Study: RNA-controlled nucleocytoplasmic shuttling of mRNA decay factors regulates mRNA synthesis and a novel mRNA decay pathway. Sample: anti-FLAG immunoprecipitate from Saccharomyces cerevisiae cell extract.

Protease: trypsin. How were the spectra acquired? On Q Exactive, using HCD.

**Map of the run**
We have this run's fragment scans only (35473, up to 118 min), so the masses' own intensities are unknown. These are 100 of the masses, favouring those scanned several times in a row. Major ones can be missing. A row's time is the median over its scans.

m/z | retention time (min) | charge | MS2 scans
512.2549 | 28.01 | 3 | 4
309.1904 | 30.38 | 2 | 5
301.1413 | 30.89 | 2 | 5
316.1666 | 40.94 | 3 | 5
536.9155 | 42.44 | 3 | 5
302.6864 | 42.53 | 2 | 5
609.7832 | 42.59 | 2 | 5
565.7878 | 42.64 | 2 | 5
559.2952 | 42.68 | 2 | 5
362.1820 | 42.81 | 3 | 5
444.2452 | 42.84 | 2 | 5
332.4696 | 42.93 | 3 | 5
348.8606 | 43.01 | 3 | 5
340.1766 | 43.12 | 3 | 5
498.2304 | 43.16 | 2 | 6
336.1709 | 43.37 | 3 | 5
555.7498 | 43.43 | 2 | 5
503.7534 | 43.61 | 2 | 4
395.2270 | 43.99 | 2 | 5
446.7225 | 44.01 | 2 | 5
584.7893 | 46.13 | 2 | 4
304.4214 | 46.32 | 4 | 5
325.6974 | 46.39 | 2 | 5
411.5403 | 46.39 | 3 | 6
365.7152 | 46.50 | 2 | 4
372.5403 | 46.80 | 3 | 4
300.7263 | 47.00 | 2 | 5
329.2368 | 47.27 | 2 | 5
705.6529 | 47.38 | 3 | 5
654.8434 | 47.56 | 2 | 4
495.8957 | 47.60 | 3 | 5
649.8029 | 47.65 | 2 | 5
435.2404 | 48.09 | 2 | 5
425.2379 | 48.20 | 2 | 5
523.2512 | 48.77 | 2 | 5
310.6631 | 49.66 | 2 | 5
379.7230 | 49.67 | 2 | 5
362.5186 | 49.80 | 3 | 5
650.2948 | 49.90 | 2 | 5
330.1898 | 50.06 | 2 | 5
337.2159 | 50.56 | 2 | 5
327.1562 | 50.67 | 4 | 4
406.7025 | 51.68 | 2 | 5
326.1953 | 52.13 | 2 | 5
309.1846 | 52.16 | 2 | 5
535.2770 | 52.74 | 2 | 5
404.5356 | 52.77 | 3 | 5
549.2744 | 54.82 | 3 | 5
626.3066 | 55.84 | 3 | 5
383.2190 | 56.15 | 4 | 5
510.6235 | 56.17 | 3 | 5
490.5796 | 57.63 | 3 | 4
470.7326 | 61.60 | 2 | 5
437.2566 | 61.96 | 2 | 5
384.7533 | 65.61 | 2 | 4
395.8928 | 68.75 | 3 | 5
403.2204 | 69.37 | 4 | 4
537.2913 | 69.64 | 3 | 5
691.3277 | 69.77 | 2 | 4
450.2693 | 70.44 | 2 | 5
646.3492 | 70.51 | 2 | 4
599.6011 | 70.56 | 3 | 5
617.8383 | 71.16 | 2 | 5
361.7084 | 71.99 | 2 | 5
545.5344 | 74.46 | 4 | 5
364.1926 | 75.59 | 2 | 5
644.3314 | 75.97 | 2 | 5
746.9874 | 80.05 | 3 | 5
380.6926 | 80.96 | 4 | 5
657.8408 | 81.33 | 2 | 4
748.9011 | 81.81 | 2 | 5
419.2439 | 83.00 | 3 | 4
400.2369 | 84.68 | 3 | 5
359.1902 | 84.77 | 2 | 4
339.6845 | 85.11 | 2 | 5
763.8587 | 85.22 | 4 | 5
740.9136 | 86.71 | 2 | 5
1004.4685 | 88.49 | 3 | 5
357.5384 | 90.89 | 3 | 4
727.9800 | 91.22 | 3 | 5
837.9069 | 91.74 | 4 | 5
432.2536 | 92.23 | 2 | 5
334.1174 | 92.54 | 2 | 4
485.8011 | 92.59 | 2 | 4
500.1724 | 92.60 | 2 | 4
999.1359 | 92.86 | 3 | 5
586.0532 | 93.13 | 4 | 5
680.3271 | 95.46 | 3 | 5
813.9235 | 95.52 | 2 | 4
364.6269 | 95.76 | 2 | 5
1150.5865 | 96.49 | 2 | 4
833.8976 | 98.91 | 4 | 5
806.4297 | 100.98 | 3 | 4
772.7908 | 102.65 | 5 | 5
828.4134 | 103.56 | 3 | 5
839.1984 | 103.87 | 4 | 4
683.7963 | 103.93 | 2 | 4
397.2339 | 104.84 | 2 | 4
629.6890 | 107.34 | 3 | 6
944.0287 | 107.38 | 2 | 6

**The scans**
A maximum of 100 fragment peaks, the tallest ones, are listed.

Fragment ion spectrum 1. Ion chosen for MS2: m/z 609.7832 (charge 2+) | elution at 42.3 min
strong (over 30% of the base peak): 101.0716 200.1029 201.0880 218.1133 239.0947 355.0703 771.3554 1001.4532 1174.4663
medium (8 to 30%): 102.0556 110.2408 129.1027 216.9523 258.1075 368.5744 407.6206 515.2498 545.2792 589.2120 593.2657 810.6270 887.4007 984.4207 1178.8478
Fragment matches: 218.1133 [y2+]; 515.2498 [b4+]; 771.3554 [b6+]; 1001.4532 [b8+]; 200.1029 [y2-H2O+]; 201.0880 [y2-NH3+]; 984.4207 [b8-NH3+]; 101.0716 [imm. Q]; 102.0556 [imm. E]
Peptide candidates:
  KEQEQQTEQA - 0.90

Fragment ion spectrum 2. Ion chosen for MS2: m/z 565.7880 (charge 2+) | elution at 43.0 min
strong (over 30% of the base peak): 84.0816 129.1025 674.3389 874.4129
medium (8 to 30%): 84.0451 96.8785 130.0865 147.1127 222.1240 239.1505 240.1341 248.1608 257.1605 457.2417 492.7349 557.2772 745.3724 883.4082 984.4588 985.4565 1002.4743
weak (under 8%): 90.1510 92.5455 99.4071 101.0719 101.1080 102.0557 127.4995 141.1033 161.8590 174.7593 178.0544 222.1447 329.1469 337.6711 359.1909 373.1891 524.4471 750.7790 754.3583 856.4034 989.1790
Fragment matches: 147.1127 [y1+]; 248.1608 [y2+]; 674.3389 [y6+]; 337.6711 [y6++]; 745.3724 [y7+]; 373.1891 [y7++]; 874.4129 [y8+]; 1002.4743 [y9+]; 257.1605 [b2+]; 457.2417 [b4+]; 883.4082 [b8+]; 984.4588 [b9+]; 492.7349 [b9++]; 129.1025 [y1-H2O+]; 130.0865 [y1-NH3+]; 359.1909 [y3-H2O+]; 856.4034 [y8-H2O+]; 985.4565 [y9-NH3+]; 239.1505 [b2-H2O+]; 240.1341 [b2-NH3+]; 101.1080 [a1+]; 557.2772 [p-NH3++]; 329.1469 [int(QEA)]; 84.0451 [imm. E-H2O]; 84.0816 [imm. K-NH3]; 101.0719 [imm. Q]; 102.0557 [imm. E]
Peptide candidates:
  KQEAPAEETK - 0.99

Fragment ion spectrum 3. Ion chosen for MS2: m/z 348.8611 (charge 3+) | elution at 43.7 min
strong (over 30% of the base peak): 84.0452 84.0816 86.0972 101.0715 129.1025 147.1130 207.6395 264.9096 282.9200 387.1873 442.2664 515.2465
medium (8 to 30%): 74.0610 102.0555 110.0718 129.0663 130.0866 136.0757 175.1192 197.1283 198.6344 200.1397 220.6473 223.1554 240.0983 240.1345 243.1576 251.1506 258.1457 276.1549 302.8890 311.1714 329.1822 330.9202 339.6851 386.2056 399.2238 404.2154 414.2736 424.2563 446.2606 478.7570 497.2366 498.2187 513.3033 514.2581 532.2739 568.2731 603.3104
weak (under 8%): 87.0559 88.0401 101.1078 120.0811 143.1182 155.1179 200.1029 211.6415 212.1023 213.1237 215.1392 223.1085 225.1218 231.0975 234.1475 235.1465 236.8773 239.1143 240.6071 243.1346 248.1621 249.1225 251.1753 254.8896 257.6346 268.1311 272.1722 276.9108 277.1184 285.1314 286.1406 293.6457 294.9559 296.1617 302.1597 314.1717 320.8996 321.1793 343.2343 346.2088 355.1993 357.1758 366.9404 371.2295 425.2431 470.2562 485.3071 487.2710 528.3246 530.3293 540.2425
Fragment matches: 147.1130 [y1+]; 74.0610 [y1++]; 276.1549 [y2+]; 404.2154 [y3+]; 532.2739 [y4+]; 603.3104 [y5+]; 302.1597 [y5++]; 487.2710 [y8++]; 200.1397 [b2+]; 329.1822 [b3+]; 442.2664 [b4+]; 513.3033 [b5+]; 129.1025 [y1-H2O+]; 130.0866 [y1-NH3+]; 258.1457 [y2-H2O+]; 386.2056 [y3-H2O+]; 387.1873 [y3-NH3+]; 514.2581 [y4-H2O+]; 515.2465 [y4-NH3+]; 257.6346 [y4-H2O++]; 293.6457 [y5-NH3++]; 478.7570 [y8-NH3++]; 311.1714 [b3-H2O+]; 424.2563 [b4-H2O+]; 425.2431 [b4-NH3+]; 213.1237 [b4-NH3++]; 414.2736 [a4+]; 485.3071 [a5+]; 296.1617 [int(EIA-H2O)]; 314.1717 [int(EIA)]; 371.2295 [int(KEI)]; 84.0452 [imm. E-H2O]; 84.0816 [imm. K-NH3]; 86.0972 [imm. L/I]; 101.0715 [imm. Q]; 101.1078 [imm. K]; 102.0555 [imm. E]
Peptide candidates:
  AKEIAQQEK - 0.99

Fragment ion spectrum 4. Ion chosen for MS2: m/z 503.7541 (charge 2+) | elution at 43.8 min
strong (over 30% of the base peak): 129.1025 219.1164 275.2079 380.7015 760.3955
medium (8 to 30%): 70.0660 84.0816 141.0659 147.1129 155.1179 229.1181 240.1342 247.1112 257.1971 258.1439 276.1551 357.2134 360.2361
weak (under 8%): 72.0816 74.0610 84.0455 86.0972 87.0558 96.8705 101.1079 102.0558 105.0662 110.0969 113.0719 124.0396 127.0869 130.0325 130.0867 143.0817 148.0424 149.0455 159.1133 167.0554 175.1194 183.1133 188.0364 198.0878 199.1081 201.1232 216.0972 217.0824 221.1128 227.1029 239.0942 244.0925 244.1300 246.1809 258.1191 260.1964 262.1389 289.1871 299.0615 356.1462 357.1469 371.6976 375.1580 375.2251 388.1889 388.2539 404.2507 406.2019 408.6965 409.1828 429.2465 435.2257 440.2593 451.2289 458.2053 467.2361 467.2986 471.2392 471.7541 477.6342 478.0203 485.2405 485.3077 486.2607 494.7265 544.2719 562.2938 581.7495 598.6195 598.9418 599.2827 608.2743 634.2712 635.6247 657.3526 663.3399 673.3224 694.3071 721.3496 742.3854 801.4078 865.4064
Fragment matches: 175.1194 [y1+]; 360.2361 [y3+]; 562.2938 [y5+]; 663.3399 [y6+]; 760.3955 [y7+]; 380.7015 [y7++]; 247.1112 [b2+]; 388.1889 [b7++]; 742.3854 [y7-H2O+]; 371.6976 [y7-H2O++]; 183.1133 [b2-CH4SO+]; 219.1164 [a2+]; 471.7541 [p-CH4SO++]; 70.0660 [imm. P]; 72.0816 [imm. V]; 74.0610 [imm. T]; 84.0816 [imm. K-NH3]; 101.1079 [imm. K]
Peptide candidates:
  M[+15.9949]VPTSDKGR - 0.99

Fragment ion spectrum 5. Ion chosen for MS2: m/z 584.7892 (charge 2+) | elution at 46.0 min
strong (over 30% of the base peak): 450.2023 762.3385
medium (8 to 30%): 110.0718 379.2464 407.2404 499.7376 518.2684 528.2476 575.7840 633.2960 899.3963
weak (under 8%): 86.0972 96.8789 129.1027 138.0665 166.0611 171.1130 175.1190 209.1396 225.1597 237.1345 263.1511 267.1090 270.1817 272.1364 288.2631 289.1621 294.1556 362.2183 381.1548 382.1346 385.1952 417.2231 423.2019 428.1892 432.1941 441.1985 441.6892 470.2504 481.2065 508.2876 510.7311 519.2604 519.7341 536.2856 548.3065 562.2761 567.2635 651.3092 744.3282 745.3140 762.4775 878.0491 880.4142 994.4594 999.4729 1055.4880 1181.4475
Fragment matches: 175.1190 [y1+]; 289.1621 [y2+]; 417.2231 [y3+]; 518.2684 [y4+]; 633.2960 [y5+]; 762.3385 [y6+]; 899.3963 [y7+]; 450.2023 [y7++]; 499.7376 [y8++]; 1055.4880 [y9+]; 528.2476 [y9++]; 171.1130 [b2+]; 270.1817 [b3+]; 407.2404 [b4+]; 536.2856 [b5+]; 651.3092 [b6+]; 880.4142 [b8+]; 994.4594 [b9+]; 272.1364 [y2-NH3+]; 744.3282 [y6-H2O+]; 745.3140 [y6-NH3+]; 441.1985 [y7-H2O++]; 441.6892 [y7-NH3++]; 519.7341 [y9-NH3++]; 432.1941 [b8-NH3++]; 379.2464 [a4+]; 508.2876 [a5+]; 575.7840 [p-H2O++]; 209.1396 [int(VH-CO)]; 237.1345 [int(VH)]; 267.1090 [int(HE)]; 294.1556 [int(GVH)]; 382.1346 [int(HED)]; 423.2019 [int(GVHE)]; 481.2065 [int(VHED)]; 86.0972 [imm. L/I]; 110.0718 [imm. H]
Peptide candidates:
  LGVHEDTQNR - 0.99

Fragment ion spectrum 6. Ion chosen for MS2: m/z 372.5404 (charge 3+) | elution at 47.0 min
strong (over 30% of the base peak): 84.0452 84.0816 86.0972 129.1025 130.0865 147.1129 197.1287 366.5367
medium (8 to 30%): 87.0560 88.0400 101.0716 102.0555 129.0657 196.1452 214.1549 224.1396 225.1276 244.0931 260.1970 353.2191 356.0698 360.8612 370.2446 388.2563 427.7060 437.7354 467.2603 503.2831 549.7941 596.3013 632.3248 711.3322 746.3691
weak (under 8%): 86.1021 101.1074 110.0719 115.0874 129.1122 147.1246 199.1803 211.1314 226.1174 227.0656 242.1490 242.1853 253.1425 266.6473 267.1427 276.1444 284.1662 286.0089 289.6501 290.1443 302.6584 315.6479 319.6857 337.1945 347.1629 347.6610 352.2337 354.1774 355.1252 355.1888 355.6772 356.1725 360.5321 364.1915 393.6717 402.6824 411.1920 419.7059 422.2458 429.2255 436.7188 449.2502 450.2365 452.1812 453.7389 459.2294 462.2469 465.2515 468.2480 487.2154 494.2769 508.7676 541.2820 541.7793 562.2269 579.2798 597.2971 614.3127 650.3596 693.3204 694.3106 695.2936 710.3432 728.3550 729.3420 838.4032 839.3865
Fragment matches: 147.1129 [y1+]; 260.1970 [y2+]; 388.2563 [y3+]; 503.2831 [y4+]; 632.3248 [y5+]; 746.3691 [y6+]; 437.7354 [y7++]; 494.2769 [y8++]; 242.1490 [b2+]; 370.2446 [b3+]; 728.3550 [b6+]; 129.1025 [y1-H2O+]; 130.0865 [y1-NH3+]; 242.1853 [y2-H2O+]; 614.3127 [y5-H2O+]; 729.3420 [y6-NH3+]; 429.2255 [y7-NH3++]; 224.1396 [b2-H2O+]; 352.2337 [b3-H2O+]; 353.2191 [b3-NH3+]; 467.2603 [b4-NH3+]; 596.3013 [b5-NH3+]; 710.3432 [b6-H2O+]; 711.3322 [b6-NH3+]; 355.6772 [b6-H2O++]; 356.1725 [b6-NH3++]; 838.4032 [b7-H2O+]; 839.3865 [b7-NH3+]; 419.7059 [b7-H2O++]; 101.0716 [a1+]; 214.1549 [a2+]; 366.5367 [p-H2O+++]; 244.0931 [int(NE)]; 487.2154 [int(KNED)]; 84.0452 [imm. E-H2O]; 84.0816 [imm. K-NH3]; 86.0972 [imm. L/I]; 87.0560 [imm. N]; 88.0400 [imm. D]; 101.1074 [imm. K]; 102.0555 [imm. E]
Peptide candidates:
  QIKNEDQLK - 0.99

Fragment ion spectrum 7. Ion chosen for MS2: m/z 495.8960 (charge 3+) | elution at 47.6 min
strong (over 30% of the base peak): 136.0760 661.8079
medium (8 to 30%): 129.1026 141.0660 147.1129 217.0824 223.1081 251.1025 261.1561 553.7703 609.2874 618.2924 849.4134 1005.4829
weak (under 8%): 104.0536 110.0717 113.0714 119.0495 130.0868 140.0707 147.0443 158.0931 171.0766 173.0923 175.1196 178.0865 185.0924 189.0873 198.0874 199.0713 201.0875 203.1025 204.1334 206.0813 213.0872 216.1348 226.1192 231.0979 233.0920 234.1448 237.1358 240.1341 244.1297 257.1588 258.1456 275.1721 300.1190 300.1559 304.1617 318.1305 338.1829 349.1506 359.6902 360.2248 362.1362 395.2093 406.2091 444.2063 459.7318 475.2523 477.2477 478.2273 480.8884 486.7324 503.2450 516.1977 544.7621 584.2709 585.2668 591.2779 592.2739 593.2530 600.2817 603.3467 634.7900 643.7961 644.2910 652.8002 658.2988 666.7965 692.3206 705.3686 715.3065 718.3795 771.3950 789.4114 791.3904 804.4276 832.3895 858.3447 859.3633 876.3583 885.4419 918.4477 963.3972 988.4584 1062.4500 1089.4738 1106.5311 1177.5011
Fragment matches: 147.1129 [y1+]; 261.1561 [y2+]; 360.2248 [y3+]; 475.2523 [y4+]; 603.3467 [y5+]; 718.3795 [y6+]; 359.6902 [y6++]; 789.4114 [y7+]; 395.2093 [y7++]; 918.4477 [y8+]; 459.7318 [y8++]; 1005.4829 [y9+]; 503.2450 [y9++]; 1106.5311 [y10+]; 553.7703 [y10++]; 618.2924 [y11++]; 661.8079 [y12++]; 251.1025 [b2+]; 129.1026 [y1-H2O+]; 130.0868 [y1-NH3+]; 244.1297 [y2-NH3+]; 771.3950 [y7-H2O+]; 988.4584 [y9-NH3+]; 544.7621 [y10-H2O++]; 609.2874 [y11-H2O++]; 652.8002 [y12-H2O++]; 233.0920 [b2-H2O+]; 362.1362 [b3-H2O+]; 223.1081 [a2+]; 171.0766 [int(TS-H2O)]; 173.0923 [int(EA-CO)]; 189.0873 [int(TS)]; 199.0713 [int(SE-H2O)]; 201.0875 [int(EA)]; 203.1025 [int(ET-CO)]; 213.0872 [int(ET-H2O)]; 217.0824 [int(SE)]; 231.0979 [int(ET)]; 300.1190 [int(SET-H2O)]; 318.1305 [int(SET)]; 444.2063 [int(EADK)]; 136.0760 [imm. Y]
Peptide candidates:
  YSETSEADKDVNK - 0.99

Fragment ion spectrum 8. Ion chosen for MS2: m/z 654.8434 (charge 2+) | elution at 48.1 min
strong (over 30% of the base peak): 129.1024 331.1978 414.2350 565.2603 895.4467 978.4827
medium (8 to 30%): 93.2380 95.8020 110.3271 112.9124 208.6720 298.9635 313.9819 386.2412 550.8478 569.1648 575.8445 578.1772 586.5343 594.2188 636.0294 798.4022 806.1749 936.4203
Fragment matches: 331.1978 [y3+]; 798.4022 [y8+]; 895.4467 [y9+]; 414.2350 [b4+]; 978.4827 [b10+]; 129.1024 [y1-H2O+]; 386.2412 [a4+]; 565.2603 [int(PPPSAD)]
Peptide candidates:
  KADVPPPSADPSK - 0.90

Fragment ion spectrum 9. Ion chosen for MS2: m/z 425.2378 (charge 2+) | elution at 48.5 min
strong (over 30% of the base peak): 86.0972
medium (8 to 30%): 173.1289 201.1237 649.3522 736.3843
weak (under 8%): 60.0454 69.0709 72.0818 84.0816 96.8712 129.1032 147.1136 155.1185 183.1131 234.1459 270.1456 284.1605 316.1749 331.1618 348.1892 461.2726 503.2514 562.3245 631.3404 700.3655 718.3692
Fragment matches: 147.1136 [y1+]; 234.1459 [y2+]; 348.1892 [y3+]; 461.2726 [y4+]; 562.3245 [y5+]; 649.3522 [y6+]; 736.3843 [y7+]; 201.1237 [b2+]; 129.1032 [y1-H2O+]; 331.1618 [y3-NH3+]; 631.3404 [y6-H2O+]; 316.1749 [y6-H2O++]; 718.3692 [y7-H2O+]; 183.1131 [b2-H2O+]; 270.1456 [b3-H2O+]; 173.1289 [a2+]; 60.0454 [imm. S]; 84.0816 [imm. K-NH3]; 86.0972 [imm. L/I]
Peptide candidates:
  ISSTLNSK - 0.99

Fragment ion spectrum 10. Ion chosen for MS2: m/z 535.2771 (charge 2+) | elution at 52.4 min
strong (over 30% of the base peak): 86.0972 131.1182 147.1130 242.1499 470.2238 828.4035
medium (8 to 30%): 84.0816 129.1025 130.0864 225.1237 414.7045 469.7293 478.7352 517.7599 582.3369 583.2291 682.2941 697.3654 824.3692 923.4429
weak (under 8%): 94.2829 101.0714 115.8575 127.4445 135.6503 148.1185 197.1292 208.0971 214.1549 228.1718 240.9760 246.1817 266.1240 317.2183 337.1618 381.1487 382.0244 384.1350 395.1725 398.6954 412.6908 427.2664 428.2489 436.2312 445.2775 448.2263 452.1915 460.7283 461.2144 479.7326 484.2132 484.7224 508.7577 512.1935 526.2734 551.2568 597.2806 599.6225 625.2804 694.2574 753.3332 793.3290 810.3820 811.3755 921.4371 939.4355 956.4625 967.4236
Fragment matches: 147.1130 [y1+]; 246.1817 [y2+]; 317.2183 [y3+]; 445.2775 [y4+]; 582.3369 [y5+]; 697.3654 [y6+]; 828.4035 [y7+]; 414.7045 [y7++]; 956.4625 [y8+]; 478.7352 [y8++]; 242.1499 [b2+]; 625.2804 [b5+]; 753.3332 [b6+]; 824.3692 [b7+]; 412.6908 [b7++]; 923.4429 [b8+]; 129.1025 [y1-H2O+]; 130.0864 [y1-NH3+]; 228.1718 [y2-H2O+]; 427.2664 [y4-H2O+]; 428.2489 [y4-NH3+]; 811.3755 [y7-NH3+]; 939.4355 [y8-NH3+]; 469.7293 [y8-H2O++]; 470.2238 [y8-NH3++]; 225.1237 [b2-NH3+]; 214.1549 [a2+]; 597.2806 [a5+]; 526.2734 [p-H2O++]; 266.1240 [int(HQ)]; 337.1618 [int(HQA)]; 384.1350 [int(MDH)]; 436.2312 [int(HQAV)]; 452.1915 [int(DHQA)]; 512.1935 [int(QMDH)]; 84.0816 [imm. K-NH3]; 86.0972 [imm. L/I]; 101.0714 [imm. Q]; 148.1185 [y1+ isotope]
Peptide candidates:
  LQMDHQAVK - 0.99

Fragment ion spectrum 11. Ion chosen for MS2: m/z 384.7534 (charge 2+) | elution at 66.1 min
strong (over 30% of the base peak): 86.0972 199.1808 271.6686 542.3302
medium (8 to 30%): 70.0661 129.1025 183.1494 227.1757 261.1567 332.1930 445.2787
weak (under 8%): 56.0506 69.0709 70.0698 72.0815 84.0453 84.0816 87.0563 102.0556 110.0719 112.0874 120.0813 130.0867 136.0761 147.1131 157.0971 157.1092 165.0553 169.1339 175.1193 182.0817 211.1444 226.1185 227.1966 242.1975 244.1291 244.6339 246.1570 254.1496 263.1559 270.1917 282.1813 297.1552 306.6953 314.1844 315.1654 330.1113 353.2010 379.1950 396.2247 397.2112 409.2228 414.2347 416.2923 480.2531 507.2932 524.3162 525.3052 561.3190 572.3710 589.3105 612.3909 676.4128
Fragment matches: 147.1131 [y1+]; 261.1567 [y2+]; 332.1930 [y3+]; 445.2787 [y4+]; 542.3302 [y5+]; 271.6686 [y5++]; 227.1757 [b2+]; 129.1025 [y1-H2O+]; 130.0867 [y1-NH3+]; 244.1291 [y2-NH3+]; 314.1844 [y3-H2O+]; 315.1654 [y3-NH3+]; 525.3052 [y5-NH3+]; 263.1559 [y5-NH3++]; 199.1808 [a2+]; 183.1494 [int(IP-CO)]; 211.1444 [int(IP)]; 282.1813 [int(PIA)]; 396.2247 [int(PIAN)]; 70.0661 [imm. P]; 84.0816 [imm. K-NH3]; 86.0972 [imm. L/I]; 87.0563 [imm. N]
Peptide candidates:
  LIPIANK - 0.98

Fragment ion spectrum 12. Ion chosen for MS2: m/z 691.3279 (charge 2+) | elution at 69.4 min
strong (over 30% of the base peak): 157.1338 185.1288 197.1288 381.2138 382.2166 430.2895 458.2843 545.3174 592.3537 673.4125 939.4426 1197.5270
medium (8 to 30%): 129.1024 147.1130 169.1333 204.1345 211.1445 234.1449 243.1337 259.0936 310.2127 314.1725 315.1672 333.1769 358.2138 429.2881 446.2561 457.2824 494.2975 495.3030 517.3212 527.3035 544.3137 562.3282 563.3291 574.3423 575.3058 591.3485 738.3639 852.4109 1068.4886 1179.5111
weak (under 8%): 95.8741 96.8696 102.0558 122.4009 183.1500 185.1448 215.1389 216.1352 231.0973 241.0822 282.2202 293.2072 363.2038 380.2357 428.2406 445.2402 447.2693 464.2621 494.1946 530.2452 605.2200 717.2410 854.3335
Fragment matches: 147.1130 [y1+]; 204.1345 [y2+]; 333.1769 [y3+]; 575.3058 [y5+]; 738.3639 [y6+]; 852.4109 [y7+]; 939.4426 [y8+]; 1068.4886 [y9+]; 1197.5270 [y10+]; 185.1288 [b2+]; 314.1725 [b3+]; 530.2452 [b5+]; 129.1024 [y1-H2O+]; 315.1672 [y3-H2O+]; 1179.5111 [y10-H2O+]; 157.1338 [a2+]; 102.0558 [imm. E]
Peptide candidates:
  ALEESNYELEGK - 0.99

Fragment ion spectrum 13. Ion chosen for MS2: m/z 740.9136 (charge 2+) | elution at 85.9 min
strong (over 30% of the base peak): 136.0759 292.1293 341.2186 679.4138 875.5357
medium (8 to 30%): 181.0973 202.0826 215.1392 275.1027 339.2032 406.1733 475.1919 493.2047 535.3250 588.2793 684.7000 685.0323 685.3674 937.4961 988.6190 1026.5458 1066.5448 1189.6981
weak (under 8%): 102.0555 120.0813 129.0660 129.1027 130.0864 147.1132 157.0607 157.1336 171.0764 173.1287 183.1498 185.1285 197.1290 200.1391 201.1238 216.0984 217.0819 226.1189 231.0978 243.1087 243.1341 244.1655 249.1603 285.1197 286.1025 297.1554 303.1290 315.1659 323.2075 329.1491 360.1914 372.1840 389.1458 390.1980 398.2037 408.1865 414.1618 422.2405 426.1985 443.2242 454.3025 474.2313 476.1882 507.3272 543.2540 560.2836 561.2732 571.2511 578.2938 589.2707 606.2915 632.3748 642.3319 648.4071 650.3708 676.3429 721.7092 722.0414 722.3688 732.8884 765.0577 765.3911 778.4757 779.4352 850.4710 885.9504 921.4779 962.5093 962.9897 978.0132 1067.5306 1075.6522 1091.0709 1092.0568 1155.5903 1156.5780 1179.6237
Fragment matches: 147.1132 [y1+]; 244.1655 [y2+]; 341.2186 [y3+]; 454.3025 [y4+]; 679.4138 [y6+]; 778.4757 [y7+]; 875.5357 [y8+]; 988.6190 [y9+]; 1075.6522 [y10+]; 1189.6981 [y11+]; 292.1293 [b2+]; 406.1733 [b3+]; 493.2047 [b4+]; 606.2915 [b5+]; 129.1027 [y1-H2O+]; 130.0864 [y1-NH3+]; 323.2075 [y3-H2O+]; 650.3708 [y12-H2O++]; 275.1027 [b2-NH3+]; 389.1458 [b3-NH3+]; 475.1919 [b4-H2O+]; 588.2793 [b5-H2O+]; 578.2938 [a5+]; 173.1287 [int(SL-CO)]; 197.1290 [int(PV)]; 201.1238 [int(SL)]; 202.0826 [int(NS)]; 226.1189 [int(PQ)]; 243.1087 [int(QN)]; 297.1554 [int(NSL-H2O)]; 315.1659 [int(NSL)]; 339.2032 [int(PQL)]; 422.2405 [int(PVPQ)]; 443.2242 [int(QNSL)]; 535.3250 [int(PVPQL)]; 632.3748 [int(PVPQLP)]; 136.0759 [imm. Y]
Peptide candidates:
  YQNSLPVPQLPPK - 0.99

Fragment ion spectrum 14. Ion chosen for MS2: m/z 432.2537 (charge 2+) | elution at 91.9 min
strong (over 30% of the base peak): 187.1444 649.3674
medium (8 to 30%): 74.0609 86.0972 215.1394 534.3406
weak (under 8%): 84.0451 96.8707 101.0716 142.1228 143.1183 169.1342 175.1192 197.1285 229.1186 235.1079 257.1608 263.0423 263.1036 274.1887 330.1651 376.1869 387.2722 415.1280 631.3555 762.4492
Fragment matches: 175.1192 [y1+]; 274.1887 [y2+]; 387.2722 [y3+]; 534.3406 [y4+]; 649.3674 [y5+]; 762.4492 [y6+]; 215.1394 [b2+]; 330.1651 [b3+]; 257.1608 [y2-NH3+]; 631.3555 [y5-H2O+]; 197.1285 [b2-H2O+]; 74.0609 [a1+]; 187.1444 [a2+]; 229.1186 [int(LD)]; 235.1079 [int(DF-CO)]; 263.1036 [int(DF)]; 376.1869 [int(LDF)]; 86.0972 [imm. L/I]
Peptide candidates:
  TLDFLVR - 0.99

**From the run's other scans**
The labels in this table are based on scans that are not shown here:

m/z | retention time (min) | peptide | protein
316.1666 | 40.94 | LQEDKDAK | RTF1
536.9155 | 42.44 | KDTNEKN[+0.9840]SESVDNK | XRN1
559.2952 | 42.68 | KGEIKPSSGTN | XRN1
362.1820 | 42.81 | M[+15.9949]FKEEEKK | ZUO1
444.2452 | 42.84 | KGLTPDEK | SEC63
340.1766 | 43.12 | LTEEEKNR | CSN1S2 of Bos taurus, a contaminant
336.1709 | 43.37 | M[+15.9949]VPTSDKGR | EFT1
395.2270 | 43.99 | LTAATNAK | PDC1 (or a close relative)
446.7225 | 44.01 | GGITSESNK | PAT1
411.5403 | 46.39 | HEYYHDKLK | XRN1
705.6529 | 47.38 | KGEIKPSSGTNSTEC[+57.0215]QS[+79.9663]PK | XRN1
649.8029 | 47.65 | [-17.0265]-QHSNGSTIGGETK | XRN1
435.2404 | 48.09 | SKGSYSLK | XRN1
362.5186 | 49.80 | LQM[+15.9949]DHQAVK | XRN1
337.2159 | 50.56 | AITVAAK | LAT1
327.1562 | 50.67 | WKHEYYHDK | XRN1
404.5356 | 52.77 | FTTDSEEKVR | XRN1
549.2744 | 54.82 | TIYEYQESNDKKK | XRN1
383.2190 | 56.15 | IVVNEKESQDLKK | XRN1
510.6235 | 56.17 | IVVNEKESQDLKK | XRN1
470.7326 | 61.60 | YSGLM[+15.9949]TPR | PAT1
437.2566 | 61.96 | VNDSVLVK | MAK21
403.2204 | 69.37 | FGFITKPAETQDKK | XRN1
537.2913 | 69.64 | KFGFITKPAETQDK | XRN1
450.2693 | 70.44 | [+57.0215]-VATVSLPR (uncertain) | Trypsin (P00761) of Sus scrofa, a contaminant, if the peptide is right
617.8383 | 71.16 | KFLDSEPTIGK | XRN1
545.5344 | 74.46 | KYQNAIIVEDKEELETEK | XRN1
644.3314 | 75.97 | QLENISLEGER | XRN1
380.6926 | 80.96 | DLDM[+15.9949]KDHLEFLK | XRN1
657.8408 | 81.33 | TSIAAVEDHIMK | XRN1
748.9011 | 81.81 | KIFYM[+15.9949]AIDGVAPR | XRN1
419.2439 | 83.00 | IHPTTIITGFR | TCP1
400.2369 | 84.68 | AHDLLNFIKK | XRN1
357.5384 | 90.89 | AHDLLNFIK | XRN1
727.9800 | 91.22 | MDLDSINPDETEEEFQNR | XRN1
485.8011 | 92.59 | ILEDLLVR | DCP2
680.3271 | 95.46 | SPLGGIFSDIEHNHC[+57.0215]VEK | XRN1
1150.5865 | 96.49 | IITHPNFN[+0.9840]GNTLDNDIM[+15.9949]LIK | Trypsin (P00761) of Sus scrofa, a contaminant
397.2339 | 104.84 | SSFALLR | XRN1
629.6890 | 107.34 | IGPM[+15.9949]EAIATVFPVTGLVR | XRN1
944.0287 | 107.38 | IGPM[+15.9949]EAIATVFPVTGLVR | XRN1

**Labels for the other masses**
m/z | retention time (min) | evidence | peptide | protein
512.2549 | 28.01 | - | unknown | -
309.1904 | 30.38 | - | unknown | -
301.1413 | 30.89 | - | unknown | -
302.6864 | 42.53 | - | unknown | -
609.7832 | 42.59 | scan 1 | KEQEQQTEQA | PAB1
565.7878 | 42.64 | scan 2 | KQEAPAEETK | LAT1
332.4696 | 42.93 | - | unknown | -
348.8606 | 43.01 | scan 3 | AKEIAQQEK | RTF1
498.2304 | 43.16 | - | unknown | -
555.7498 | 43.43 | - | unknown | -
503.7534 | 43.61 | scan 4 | M[+15.9949]VPTSDKGR | EFT1
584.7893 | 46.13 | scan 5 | LGVHEDTQNR | HSC82 (or a close relative)
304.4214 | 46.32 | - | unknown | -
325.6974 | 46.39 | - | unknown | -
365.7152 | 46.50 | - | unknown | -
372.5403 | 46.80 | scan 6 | QIKNEDQLK | DCP2
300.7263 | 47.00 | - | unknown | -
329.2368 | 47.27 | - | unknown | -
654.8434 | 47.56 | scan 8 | KADVPPPSADPSK | STM1
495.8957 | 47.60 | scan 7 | YSETSEADKDVNK | NOP7
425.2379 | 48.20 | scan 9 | ISSTLNSK | PAT1
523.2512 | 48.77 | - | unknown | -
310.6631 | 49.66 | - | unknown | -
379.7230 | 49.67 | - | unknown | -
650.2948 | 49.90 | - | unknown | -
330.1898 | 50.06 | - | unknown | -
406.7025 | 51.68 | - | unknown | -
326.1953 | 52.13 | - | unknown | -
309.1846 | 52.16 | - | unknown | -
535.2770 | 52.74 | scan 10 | LQMDHQAVK | XRN1
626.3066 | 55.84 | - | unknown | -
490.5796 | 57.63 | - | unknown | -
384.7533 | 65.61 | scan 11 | LIPIANK | LEU1
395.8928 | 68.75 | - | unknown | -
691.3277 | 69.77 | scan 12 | ALEESNYELEGK | KRT10 of Homo sapiens (or a close relative), a contaminant
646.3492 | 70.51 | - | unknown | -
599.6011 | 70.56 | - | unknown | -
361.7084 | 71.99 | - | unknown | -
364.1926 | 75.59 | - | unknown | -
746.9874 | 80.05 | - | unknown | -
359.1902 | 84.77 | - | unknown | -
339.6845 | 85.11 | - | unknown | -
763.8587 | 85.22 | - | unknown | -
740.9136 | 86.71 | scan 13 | YQNSLPVPQLPPK | PAF1
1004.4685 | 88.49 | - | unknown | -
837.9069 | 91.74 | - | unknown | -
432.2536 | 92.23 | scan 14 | TLDFLVR | FET4
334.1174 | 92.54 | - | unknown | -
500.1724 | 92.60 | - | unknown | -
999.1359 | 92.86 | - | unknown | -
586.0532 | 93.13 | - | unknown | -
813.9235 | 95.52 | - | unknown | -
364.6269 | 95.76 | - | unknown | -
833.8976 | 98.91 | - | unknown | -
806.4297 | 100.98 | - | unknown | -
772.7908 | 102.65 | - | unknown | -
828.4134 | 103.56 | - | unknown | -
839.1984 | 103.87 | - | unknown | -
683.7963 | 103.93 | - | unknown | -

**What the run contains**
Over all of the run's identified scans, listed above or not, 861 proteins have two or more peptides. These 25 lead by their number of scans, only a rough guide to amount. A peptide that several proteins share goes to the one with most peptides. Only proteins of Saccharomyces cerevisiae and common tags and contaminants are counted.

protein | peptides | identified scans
5'-3' exoribonuclease 1 (XRN1, P22147) | 253 | 2072
Trypsin (P00761, Sus scrofa), a common contaminant | 35 | 293
m7GpppN-mRNA hydrolase (DCP2, P53550) | 73 | 243
Heat shock protein SSA2 (SSA2, P10592) | 57 | 211
Elongation factor 2 (EFT1, P32324) | 68 | 205
RNA polymerase-associated protein RTF1 (RTF1, P53064) | 43 | 201
Elongation factor 3A (YEF3, P16521) | 69 | 189
Pyruvate kinase 1 (CDC19, P00549) | 48 | 184
Deadenylation-dependent mRNA-decapping factor PAT1 (PAT1, P25644) | 52 | 182
RNA polymerase-associated protein CTR9 (CTR9, P89105) | 74 | 181
Pyruvate decarboxylase isozyme 1 (PDC1, P06169) | 32 | 157
Ribosome-associated molecular chaperone SSB2 (SSB2, P40150) | 47 | 150
Transposon Ty1-PR1 Gag-Pol polyprotein (TY1B-PR1, P0C2I9) (or a close relative) | 70 | 136
Polyadenylate-binding protein, cytoplasmic and nuclear (PAB1, P04147) | 44 | 131
Elongation factor 1-alpha (TEF1, P02994) | 30 | 131
Enhancer of mRNA-decapping protein 3 (EDC3, P39998) | 35 | 116
Eukaryotic translation initiation factor 2A (YGR054W, P53235) | 35 | 102
Low-affinity Fe(2+) transport protein (FET4, P40988) | 30 | 102
ATP-dependent molecular chaperone HSC82 (HSC82, P15108) | 47 | 101
Sister chromatid cohesion protein PDS5 (PDS5, Q04264) | 57 | 90
Plasma membrane ATPase 1 (PMA1, P05030) | 35 | 87
ATP-dependent RNA helicase DED1 (DED1, P06634) | 29 | 85
ATP-dependent 6-phosphofructokinase subunit alpha (PFK1, P16861) | 48 | 83
Heat shock protein homolog SSE1 (SSE1, P32589) | 40 | 83
Isoleucine--tRNA ligase, cytoplasmic (ILS1, P09436) | 50 | 81